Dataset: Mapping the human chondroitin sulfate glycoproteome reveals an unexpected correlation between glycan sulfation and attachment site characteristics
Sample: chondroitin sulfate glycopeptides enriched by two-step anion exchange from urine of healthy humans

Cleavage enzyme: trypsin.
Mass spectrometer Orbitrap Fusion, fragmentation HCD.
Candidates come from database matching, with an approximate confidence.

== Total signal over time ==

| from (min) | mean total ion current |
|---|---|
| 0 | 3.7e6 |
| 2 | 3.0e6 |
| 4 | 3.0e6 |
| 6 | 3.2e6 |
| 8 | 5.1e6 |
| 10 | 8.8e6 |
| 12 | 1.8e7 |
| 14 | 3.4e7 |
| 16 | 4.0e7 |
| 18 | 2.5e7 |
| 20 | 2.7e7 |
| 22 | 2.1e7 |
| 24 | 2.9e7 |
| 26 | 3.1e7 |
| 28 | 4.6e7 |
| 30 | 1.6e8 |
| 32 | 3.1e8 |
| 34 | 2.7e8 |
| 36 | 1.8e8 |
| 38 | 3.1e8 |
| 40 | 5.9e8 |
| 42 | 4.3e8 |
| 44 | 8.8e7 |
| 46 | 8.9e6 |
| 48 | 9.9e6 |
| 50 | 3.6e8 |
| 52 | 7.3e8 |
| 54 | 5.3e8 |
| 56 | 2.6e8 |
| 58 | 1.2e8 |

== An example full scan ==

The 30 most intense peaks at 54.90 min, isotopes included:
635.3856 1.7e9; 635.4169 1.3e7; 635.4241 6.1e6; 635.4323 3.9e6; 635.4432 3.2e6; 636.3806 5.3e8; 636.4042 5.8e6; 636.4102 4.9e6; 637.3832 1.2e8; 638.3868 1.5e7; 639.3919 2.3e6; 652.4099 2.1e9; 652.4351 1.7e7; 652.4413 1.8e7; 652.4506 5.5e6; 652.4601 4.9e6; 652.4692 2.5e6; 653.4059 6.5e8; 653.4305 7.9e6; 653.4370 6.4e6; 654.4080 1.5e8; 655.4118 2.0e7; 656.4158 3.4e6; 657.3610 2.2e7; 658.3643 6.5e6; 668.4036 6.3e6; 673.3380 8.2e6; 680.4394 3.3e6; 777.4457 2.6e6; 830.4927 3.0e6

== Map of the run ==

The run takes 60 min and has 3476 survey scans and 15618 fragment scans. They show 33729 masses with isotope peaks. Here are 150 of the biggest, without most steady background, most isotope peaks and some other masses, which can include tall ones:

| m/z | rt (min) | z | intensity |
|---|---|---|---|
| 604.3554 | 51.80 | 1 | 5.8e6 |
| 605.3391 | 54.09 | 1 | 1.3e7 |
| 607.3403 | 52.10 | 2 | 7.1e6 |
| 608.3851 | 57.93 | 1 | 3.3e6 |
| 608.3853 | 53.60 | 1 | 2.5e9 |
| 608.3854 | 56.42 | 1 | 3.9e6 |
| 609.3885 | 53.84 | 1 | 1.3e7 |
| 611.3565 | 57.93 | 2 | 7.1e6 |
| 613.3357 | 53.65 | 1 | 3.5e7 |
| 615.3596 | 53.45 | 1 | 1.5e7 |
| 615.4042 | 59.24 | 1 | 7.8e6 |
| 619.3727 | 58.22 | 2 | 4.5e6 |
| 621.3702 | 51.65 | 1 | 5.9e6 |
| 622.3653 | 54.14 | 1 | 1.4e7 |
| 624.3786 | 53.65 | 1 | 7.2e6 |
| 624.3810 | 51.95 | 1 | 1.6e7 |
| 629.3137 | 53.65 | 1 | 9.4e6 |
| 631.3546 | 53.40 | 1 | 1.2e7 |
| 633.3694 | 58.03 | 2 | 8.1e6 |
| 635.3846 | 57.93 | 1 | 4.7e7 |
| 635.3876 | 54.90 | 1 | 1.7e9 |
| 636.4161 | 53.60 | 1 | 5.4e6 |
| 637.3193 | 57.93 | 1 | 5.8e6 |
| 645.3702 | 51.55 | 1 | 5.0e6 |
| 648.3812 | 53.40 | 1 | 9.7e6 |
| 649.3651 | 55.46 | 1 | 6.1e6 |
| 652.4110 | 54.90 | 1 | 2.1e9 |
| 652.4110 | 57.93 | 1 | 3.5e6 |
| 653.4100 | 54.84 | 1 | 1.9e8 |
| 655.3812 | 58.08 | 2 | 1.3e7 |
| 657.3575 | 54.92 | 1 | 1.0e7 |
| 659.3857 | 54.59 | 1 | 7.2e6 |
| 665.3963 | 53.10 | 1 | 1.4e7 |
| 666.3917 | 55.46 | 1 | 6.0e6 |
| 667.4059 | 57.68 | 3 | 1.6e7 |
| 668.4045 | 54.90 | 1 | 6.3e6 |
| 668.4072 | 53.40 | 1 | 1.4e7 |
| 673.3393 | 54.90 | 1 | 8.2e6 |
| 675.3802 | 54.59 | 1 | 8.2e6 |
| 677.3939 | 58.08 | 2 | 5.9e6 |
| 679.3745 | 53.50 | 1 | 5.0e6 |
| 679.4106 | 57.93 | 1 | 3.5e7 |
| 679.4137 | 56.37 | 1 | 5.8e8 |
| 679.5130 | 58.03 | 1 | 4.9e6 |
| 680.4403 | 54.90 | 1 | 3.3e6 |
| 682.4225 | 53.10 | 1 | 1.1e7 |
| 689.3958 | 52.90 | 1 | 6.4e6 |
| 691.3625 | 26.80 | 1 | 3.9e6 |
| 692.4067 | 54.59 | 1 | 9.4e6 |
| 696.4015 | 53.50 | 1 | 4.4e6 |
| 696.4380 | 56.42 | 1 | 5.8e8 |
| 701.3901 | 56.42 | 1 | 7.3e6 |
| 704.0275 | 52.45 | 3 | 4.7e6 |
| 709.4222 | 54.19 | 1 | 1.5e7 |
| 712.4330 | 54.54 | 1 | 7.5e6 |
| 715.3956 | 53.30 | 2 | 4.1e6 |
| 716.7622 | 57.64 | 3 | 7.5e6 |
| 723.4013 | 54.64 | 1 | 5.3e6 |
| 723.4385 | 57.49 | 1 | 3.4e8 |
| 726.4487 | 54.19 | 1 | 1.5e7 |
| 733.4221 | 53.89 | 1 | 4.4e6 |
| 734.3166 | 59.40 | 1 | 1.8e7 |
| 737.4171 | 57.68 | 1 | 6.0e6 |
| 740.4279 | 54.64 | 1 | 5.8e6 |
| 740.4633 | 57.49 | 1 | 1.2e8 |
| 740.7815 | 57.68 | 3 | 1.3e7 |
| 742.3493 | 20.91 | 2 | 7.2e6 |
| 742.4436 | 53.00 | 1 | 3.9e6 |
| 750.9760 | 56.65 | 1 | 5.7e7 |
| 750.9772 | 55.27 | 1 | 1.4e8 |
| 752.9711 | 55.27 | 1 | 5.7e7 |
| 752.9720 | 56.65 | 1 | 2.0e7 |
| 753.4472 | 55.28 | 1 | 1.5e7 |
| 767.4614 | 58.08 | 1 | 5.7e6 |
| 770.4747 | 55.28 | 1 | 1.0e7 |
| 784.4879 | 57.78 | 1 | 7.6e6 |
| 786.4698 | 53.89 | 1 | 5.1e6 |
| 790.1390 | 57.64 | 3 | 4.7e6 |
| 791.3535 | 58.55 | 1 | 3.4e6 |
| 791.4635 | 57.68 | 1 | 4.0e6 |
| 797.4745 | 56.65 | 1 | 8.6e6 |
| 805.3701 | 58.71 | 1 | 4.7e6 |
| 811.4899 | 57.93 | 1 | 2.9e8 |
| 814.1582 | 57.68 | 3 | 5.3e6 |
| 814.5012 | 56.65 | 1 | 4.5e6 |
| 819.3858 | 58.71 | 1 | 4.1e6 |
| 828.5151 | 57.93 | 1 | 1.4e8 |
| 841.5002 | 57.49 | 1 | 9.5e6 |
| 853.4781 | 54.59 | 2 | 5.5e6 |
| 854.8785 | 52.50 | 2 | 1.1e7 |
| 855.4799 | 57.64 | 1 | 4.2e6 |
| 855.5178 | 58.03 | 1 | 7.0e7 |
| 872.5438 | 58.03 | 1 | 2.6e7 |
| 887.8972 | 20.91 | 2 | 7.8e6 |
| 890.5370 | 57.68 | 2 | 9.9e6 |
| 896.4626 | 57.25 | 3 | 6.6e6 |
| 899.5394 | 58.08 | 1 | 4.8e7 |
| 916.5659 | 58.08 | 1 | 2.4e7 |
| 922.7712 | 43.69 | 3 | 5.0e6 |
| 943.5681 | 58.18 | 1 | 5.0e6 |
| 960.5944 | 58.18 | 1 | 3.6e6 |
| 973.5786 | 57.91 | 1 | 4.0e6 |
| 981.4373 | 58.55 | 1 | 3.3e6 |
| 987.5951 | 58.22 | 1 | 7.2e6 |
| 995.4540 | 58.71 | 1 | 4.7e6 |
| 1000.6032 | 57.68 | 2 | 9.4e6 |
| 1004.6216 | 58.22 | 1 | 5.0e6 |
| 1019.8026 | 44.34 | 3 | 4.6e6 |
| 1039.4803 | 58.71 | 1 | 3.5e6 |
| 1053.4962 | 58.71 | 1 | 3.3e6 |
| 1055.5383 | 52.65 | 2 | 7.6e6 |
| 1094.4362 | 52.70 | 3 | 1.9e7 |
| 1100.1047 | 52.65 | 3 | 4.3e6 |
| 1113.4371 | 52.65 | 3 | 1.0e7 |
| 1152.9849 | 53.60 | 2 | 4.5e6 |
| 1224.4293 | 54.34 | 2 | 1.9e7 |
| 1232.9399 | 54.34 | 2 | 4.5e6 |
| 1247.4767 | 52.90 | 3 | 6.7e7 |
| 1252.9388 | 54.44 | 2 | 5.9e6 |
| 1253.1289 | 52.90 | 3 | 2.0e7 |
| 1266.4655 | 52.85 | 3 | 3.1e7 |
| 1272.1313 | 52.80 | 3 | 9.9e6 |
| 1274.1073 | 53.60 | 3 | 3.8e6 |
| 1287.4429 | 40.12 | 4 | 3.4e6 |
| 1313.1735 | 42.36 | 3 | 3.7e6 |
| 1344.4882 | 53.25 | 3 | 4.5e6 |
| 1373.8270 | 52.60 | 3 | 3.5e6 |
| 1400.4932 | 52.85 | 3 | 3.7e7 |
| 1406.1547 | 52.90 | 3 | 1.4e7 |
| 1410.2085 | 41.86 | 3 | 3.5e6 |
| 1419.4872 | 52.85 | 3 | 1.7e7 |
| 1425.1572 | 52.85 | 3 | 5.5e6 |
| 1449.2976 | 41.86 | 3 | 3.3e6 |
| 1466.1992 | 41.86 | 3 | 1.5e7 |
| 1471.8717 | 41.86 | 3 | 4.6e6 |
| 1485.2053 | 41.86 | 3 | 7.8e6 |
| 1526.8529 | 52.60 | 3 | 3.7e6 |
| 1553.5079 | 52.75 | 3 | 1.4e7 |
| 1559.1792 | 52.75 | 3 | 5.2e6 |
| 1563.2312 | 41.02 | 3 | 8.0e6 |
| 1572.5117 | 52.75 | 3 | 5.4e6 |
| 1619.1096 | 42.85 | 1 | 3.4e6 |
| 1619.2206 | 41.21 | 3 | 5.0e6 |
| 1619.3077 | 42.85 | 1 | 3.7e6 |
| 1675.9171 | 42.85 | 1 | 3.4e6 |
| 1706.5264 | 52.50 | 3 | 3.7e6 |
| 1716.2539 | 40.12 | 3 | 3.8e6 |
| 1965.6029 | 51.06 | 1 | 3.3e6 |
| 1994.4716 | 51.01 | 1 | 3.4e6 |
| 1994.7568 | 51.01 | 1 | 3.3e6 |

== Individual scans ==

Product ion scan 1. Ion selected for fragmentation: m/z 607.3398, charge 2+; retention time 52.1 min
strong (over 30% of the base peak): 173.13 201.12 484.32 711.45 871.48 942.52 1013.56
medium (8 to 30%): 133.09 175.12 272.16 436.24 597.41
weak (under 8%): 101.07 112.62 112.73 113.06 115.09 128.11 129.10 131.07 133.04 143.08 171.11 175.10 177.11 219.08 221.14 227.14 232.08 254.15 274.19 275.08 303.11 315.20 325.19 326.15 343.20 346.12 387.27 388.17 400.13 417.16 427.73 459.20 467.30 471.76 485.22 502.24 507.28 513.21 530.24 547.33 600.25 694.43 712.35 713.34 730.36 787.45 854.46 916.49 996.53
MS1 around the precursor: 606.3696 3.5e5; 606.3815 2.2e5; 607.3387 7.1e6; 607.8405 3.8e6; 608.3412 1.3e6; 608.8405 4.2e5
Ions assigned: 175.12 [y1], 274.19 [y2], 387.27 [y3], 484.32 [y4], 597.41 [y5], 711.45 [y6], 871.48 [y7], 436.24 [y7^2], 942.52 [y8], 471.76 [y8^2], 1013.56 [y9], 507.28 [y9^2], 201.12 [b2], 272.16 [b3], 343.20 [b4], 730.36 [b7], 467.30 [y4-NH3], 694.43 [y6-NH3], 854.46 [y7-NH3], 427.73 [y7-NH3^2], 996.53 [y9-NH3], 254.15 [b3-H2O], 325.19 [b4-H2O], 485.22 [b5-H2O], 600.25 [b6-NH3], 712.35 [b7-H2O], 173.13 [a2], 315.20 [a4], 115.09 [int. AA-CO], 143.08 [int. AA], 171.11 [int. VA], 232.08 [int. AC(cam)], 275.08 [int. C(cam)N], 303.11 [int. AAC(cam)], 346.12 [int. AC(cam)N], 388.17 [int. C(cam)NL], 417.16 [int. AAC(cam)N], 459.20 [int. AC(cam)NL], 133.04 [immonium C(cam)]
Best candidate: TVAAC(cam)NLPIVR
Est. probability: 99%

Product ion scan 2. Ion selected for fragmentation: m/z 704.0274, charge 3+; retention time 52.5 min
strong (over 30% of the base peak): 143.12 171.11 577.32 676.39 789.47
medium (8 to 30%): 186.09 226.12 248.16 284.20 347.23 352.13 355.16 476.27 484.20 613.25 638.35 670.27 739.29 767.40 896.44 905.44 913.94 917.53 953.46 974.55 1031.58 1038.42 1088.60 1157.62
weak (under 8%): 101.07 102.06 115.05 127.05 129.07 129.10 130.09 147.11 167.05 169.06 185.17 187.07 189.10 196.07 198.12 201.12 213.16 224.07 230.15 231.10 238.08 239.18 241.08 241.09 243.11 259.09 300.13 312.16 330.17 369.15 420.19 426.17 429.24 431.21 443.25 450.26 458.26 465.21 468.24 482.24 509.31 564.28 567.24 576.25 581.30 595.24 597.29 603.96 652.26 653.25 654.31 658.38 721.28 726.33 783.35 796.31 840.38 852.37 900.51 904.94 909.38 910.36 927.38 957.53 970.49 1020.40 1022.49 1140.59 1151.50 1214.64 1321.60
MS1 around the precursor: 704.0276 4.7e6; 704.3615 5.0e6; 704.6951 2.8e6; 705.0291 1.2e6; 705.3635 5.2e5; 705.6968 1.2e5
Ions assigned: 147.11 [y1], 248.16 [y2], 347.23 [y3], 476.27 [y4], 577.32 [y5], 676.39 [y6], 789.47 [y7], 917.53 [y8], 974.55 [y9], 1031.58 [y10], 1088.60 [y11], 1157.62 [y12], 1214.64 [y13], 913.94 [y18^2], 970.49 [y19^2], 171.11 [b2], 284.20 [b3], 509.31 [b5], 638.35 [b6], 767.40 [b7], 896.44 [b8], 953.46 [b9], 1022.49 [b10], 1321.60 [b14], 129.10 [y1-H2O], 130.09 [y1-NH3], 230.15 [y2-H2O], 458.26 [y4-H2O], 658.38 [y6-H2O], 900.51 [y8-NH3], 450.26 [y8-H2O^2], 957.53 [y9-NH3], 1140.59 [y12-NH3], 904.94 [y18-H2O^2], 905.44 [y18-NH3^2], 143.12 [a2], 115.05 [int. GG], 127.05 [int. GS(-h2o)], 169.06 [int. EG-H2O], 185.17 [int. VL-CO], 186.09 [int. GQ], 187.07 [int. EG], 198.12 [int. PQ-CO], 201.12 [int. VT], 213.16 [int. VL], 226.12 [int. PQ], 231.10 [int. TE], 241.08 [int. EE-H2O], 241.09 [int. GS(-h2o)GG], 243.11 [int. GGQ], 259.09 [int. EE], 300.13 [int. GGGQ], 312.16 [int. VTE-H2O], 330.17 [int. VTE], 355.16 [int. PQE], 429.24 [int. VTEV], 431.21 [int. TEVT], 443.25 [int. LVTE], 468.24 [int. LPQE], 484.20 [int. PQEE], 613.25 [int. PQEEE], 670.27 [int. PQEEEG], 101.07 [immonium Q], 102.06 [immonium E]
Best candidate: AVLPQEEEGS(-h2o)GGGQLVTEVTK
Est. probability: 90%

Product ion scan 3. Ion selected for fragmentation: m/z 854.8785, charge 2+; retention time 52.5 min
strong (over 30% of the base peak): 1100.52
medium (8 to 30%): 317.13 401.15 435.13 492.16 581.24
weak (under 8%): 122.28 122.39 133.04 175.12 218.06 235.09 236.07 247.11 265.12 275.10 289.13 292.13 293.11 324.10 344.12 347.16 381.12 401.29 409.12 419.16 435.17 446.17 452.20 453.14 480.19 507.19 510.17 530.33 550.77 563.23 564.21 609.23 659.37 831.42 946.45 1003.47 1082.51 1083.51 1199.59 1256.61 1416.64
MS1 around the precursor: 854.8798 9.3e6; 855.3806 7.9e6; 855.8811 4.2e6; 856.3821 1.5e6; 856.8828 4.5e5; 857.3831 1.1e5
Ions assigned: 175.12 [y1], 401.29 [y3], 530.33 [y4], 659.37 [y5], 831.42 [y7], 946.45 [y8], 1003.47 [y9], 1100.52 [y10], 550.77 [y10^2], 1199.59 [y11], 1256.61 [y12], 1416.64 [y13], 293.11 [b2], 453.14 [b3], 510.17 [b4], 609.23 [b5], 1082.51 [y10-H2O], 275.10 [b2-H2O], 435.13 [b3-H2O], 492.16 [b4-H2O], 265.12 [a2], 581.24 [a5], 218.06 [int. C(cam)G], 317.13 [int. C(cam)GV], 324.10 [int. YC(cam)], 381.12 [int. YC(cam)G], 480.19 [int. YC(cam)GV], 133.04 [immonium C(cam)], 1083.51 [y10-H2O isotope]
Best candidate: EYC(cam)GVPGDGDEELLR
Est. probability: 99%

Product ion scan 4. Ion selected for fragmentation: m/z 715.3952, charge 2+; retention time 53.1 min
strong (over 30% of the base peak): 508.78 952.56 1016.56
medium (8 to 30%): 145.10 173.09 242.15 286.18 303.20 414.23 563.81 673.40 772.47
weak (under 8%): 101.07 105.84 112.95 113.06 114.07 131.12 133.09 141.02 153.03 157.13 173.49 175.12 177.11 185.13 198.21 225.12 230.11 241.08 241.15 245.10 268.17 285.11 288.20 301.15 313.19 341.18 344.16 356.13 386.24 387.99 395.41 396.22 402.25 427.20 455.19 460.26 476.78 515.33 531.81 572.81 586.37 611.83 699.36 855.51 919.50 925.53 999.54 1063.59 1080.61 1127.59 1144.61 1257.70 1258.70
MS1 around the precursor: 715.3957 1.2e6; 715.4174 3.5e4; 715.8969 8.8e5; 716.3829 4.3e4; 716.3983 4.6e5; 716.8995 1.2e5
Ions assigned: 175.12 [y1], 288.20 [y2], 402.25 [y3], 515.33 [y4], 586.37 [y5], 673.40 [y6], 772.47 [y7], 919.50 [y8], 460.26 [y8^2], 1016.56 [y9], 508.78 [y9^2], 1144.61 [y10], 572.81 [y10^2], 1257.70 [y11], 173.09 [b2], 286.18 [b3], 414.23 [b4], 855.51 [y8-CH4SO], 952.56 [y9-CH4SO], 999.54 [y9-NH3], 476.78 [y9-CH4SO^2], 1080.61 [y10-CH4SO], 1127.59 [y10-NH3], 563.81 [y10-H2O^2], 268.17 [b3-H2O], 396.22 [b4-H2O], 145.10 [a2], 386.24 [a4], 157.13 [int. AL-CO], 185.13 [int. AL], 242.15 [int. LQ], 245.10 [int. PM(ox)], 313.19 [int. ALQ], 344.16 [int. PM(ox)V], 101.07 [immonium Q], 1258.70 [y11 isotope]
Best candidate: TALQPM(ox)VSALNIR
Est. probability: 99%

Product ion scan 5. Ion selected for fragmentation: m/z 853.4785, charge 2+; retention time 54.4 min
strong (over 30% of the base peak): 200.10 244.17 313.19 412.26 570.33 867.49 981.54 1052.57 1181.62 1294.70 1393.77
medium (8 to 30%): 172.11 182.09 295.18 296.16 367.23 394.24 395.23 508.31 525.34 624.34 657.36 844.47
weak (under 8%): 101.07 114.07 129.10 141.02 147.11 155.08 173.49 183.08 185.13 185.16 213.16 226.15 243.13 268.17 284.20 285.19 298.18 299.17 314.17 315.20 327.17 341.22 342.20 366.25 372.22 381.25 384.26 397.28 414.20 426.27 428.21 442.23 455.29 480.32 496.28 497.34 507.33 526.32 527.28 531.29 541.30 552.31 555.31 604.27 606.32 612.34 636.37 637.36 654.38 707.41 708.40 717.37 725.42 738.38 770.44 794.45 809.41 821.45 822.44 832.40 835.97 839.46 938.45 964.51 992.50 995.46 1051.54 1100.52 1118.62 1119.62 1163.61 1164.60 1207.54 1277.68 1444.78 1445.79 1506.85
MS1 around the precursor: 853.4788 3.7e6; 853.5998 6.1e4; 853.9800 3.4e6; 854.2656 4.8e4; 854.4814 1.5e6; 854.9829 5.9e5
Ions assigned: 147.11 [y1], 244.17 [y2], 315.20 [y3], 372.22 [y4], 570.33 [y6], 657.36 [y7], 770.44 [y8], 867.49 [y9], 981.54 [y10], 1052.57 [y11], 1181.62 [y12], 1294.70 [y13], 1393.77 [y14], 1506.85 [y15], 200.10 [b2], 313.19 [b3], 412.26 [b4], 525.34 [b5], 654.38 [b6], 725.42 [b7], 839.46 [b8], 129.10 [y1-H2O], 226.15 [y2-H2O], 298.18 [y3-NH3], 552.31 [y6-H2O], 964.51 [y10-NH3], 1163.61 [y12-H2O], 1277.68 [y13-NH3], 182.09 [b2-H2O], 183.08 [b2-NH3], 295.18 [b3-H2O], 296.16 [b3-NH3], 394.24 [b4-H2O], 395.23 [b4-NH3], 507.33 [b5-H2O], 508.31 [b5-NH3], 636.37 [b6-H2O], 637.36 [b6-NH3], 707.41 [b7-H2O], 821.45 [b8-H2O], 822.44 [b8-NH3], 1118.62 [b11-H2O], 1444.78 [b15-H2O], 101.07 [a1], 172.11 [a2], 285.19 [a3], 384.26 [a4], 497.34 [a5], 844.47 [precursor-H2O^2], 185.13 [int. AI], 185.16 [int. IV-CO], 213.16 [int. IV], 243.13 [int. LE], 284.20 [int. AIV], 314.17 [int. LEA], 327.17 [int. PTGA], 342.20 [int. VLE], 397.28 [int. AIVL], 428.21 [int. LEAN], 455.29 [int. IVLE], 496.28 [int. PLSPT], 1119.62 [b11-H2O isotope], 1164.60 [y12-H2O isotope], 1445.79 [b15-H2O isotope]
Best candidate: QAIVLEANPLSPTGAPK
Est. probability: 99%

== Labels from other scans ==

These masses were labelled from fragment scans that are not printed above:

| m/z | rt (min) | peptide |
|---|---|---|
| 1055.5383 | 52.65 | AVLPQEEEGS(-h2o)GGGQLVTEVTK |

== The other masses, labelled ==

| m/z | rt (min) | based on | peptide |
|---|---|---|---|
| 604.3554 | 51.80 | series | likely an ethoxylated polymer, in a series 44.026 Da apart in neutral mass |
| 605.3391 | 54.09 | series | likely an ethoxylated polymer, in a series 44.026 Da apart in neutral mass |
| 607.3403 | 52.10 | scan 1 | TVAAC(cam)NLPIVR |
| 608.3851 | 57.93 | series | likely an ethoxylated polymer, in a series 44.026 Da apart in neutral mass |
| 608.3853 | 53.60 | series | likely an ethoxylated polymer, in a series 44.026 Da apart in neutral mass |
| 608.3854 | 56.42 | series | likely an ethoxylated polymer, in a series 44.026 Da apart in neutral mass |
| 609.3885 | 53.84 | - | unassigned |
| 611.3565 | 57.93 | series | likely an ethoxylated polymer, in a series 44.026 Da apart in neutral mass |
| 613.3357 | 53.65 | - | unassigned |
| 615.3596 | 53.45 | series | likely an ethoxylated polymer, in a series 44.026 Da apart in neutral mass |
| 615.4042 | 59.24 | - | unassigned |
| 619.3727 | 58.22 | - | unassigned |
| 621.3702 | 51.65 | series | likely an ethoxylated polymer, in a series 44.026 Da apart in neutral mass |
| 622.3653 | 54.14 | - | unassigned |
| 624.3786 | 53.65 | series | likely an ethoxylated polymer, in a series 44.026 Da apart in neutral mass |
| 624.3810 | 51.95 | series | likely an ethoxylated polymer, in a series 44.026 Da apart in neutral mass |
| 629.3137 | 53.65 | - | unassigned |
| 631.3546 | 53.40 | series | likely an ethoxylated polymer, in a series 44.026 Da apart in neutral mass |
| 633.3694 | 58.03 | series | likely an ethoxylated polymer, in a series 44.026 Da apart in neutral mass |
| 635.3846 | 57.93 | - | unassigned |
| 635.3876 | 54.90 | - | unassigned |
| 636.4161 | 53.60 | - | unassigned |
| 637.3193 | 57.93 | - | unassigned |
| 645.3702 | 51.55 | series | likely an ethoxylated polymer, in a series 44.026 Da apart in neutral mass |
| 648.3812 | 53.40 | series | likely an ethoxylated polymer, in a series 44.026 Da apart in neutral mass |
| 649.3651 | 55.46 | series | likely an ethoxylated polymer, in a series 44.026 Da apart in neutral mass |
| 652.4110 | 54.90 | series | likely an ethoxylated polymer, in a series 44.026 Da apart in neutral mass |
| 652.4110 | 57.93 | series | likely an ethoxylated polymer, in a series 44.026 Da apart in neutral mass |
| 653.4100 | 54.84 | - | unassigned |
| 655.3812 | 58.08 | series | likely an ethoxylated polymer, in a series 44.026 Da apart in neutral mass |
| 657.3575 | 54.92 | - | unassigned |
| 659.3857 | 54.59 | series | likely an ethoxylated polymer, in a series 44.026 Da apart in neutral mass |
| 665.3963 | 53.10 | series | likely an ethoxylated polymer, in a series 44.026 Da apart in neutral mass |
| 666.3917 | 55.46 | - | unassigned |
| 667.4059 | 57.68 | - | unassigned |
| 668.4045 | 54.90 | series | likely an ethoxylated polymer, in a series 44.026 Da apart in neutral mass |
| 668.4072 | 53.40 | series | likely an ethoxylated polymer, in a series 44.026 Da apart in neutral mass |
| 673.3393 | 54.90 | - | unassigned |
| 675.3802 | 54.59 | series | likely an ethoxylated polymer, in a series 44.026 Da apart in neutral mass |
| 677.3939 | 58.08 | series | likely an ethoxylated polymer, in a series 44.026 Da apart in neutral mass |
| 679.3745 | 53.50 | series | likely an ethoxylated polymer, in a series 44.026 Da apart in neutral mass |
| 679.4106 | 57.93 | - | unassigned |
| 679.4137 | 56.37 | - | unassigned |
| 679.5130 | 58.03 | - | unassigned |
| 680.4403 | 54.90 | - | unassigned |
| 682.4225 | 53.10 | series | likely an ethoxylated polymer, in a series 44.026 Da apart in neutral mass |
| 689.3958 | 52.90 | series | likely an ethoxylated polymer, in a series 44.026 Da apart in neutral mass |
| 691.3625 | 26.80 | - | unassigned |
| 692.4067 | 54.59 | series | likely an ethoxylated polymer, in a series 44.026 Da apart in neutral mass |
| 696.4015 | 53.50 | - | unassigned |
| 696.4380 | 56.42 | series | likely an ethoxylated polymer, in a series 44.026 Da apart in neutral mass |
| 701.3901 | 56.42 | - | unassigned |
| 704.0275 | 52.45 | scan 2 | AVLPQEEEGS(-h2o)GGGQLVTEVTK |
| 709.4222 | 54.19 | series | likely an ethoxylated polymer, in a series 44.026 Da apart in neutral mass |
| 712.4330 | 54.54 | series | likely an ethoxylated polymer, in a series 44.026 Da apart in neutral mass |
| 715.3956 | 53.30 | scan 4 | TALQPM(ox)VSALNIR |
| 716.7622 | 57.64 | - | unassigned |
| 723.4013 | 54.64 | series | likely an ethoxylated polymer, in a series 44.026 Da apart in neutral mass |
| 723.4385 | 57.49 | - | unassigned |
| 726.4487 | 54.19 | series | likely an ethoxylated polymer, in a series 44.026 Da apart in neutral mass |
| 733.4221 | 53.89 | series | likely an ethoxylated polymer, in a series 44.026 Da apart in neutral mass |
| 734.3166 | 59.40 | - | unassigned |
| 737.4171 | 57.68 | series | likely an ethoxylated polymer, in a series 44.026 Da apart in neutral mass |
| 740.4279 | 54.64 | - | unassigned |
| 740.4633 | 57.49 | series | likely an ethoxylated polymer, in a series 44.026 Da apart in neutral mass |
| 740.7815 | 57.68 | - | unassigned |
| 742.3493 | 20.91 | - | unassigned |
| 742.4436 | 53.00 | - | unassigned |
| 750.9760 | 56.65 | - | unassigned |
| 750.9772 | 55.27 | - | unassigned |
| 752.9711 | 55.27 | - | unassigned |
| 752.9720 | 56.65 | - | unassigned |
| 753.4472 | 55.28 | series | likely an ethoxylated polymer, in a series 44.026 Da apart in neutral mass |
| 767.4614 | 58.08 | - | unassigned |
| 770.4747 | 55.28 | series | likely an ethoxylated polymer, in a series 44.026 Da apart in neutral mass |
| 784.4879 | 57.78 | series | likely an ethoxylated polymer, in a series 44.026 Da apart in neutral mass |
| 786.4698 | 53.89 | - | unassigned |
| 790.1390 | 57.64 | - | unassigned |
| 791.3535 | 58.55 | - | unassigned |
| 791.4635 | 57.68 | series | likely an ethoxylated polymer, in a series 44.026 Da apart in neutral mass |
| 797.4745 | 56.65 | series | likely an ethoxylated polymer, in a series 44.026 Da apart in neutral mass |
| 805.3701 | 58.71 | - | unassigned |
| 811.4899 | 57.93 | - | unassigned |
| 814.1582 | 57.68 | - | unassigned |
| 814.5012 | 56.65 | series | likely an ethoxylated polymer, in a series 44.026 Da apart in neutral mass |
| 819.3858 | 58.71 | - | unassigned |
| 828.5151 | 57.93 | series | likely an ethoxylated polymer, in a series 44.026 Da apart in neutral mass |
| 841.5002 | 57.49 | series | likely an ethoxylated polymer, in a series 44.026 Da apart in neutral mass |
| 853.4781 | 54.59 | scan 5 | QAIVLEANPLSPTGAPK |
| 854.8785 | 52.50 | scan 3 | EYC(cam)GVPGDGDEELLR |
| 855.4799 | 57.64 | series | likely an ethoxylated polymer, in a series 44.026 Da apart in neutral mass |
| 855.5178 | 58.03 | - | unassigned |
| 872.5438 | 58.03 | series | likely an ethoxylated polymer, in a series 44.026 Da apart in neutral mass |
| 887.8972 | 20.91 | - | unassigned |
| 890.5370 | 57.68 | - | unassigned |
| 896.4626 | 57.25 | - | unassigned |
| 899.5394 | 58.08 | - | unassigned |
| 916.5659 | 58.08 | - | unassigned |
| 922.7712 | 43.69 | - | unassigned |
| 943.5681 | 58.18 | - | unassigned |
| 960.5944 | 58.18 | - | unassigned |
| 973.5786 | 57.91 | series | likely an ethoxylated polymer, in a series 44.026 Da apart in neutral mass |
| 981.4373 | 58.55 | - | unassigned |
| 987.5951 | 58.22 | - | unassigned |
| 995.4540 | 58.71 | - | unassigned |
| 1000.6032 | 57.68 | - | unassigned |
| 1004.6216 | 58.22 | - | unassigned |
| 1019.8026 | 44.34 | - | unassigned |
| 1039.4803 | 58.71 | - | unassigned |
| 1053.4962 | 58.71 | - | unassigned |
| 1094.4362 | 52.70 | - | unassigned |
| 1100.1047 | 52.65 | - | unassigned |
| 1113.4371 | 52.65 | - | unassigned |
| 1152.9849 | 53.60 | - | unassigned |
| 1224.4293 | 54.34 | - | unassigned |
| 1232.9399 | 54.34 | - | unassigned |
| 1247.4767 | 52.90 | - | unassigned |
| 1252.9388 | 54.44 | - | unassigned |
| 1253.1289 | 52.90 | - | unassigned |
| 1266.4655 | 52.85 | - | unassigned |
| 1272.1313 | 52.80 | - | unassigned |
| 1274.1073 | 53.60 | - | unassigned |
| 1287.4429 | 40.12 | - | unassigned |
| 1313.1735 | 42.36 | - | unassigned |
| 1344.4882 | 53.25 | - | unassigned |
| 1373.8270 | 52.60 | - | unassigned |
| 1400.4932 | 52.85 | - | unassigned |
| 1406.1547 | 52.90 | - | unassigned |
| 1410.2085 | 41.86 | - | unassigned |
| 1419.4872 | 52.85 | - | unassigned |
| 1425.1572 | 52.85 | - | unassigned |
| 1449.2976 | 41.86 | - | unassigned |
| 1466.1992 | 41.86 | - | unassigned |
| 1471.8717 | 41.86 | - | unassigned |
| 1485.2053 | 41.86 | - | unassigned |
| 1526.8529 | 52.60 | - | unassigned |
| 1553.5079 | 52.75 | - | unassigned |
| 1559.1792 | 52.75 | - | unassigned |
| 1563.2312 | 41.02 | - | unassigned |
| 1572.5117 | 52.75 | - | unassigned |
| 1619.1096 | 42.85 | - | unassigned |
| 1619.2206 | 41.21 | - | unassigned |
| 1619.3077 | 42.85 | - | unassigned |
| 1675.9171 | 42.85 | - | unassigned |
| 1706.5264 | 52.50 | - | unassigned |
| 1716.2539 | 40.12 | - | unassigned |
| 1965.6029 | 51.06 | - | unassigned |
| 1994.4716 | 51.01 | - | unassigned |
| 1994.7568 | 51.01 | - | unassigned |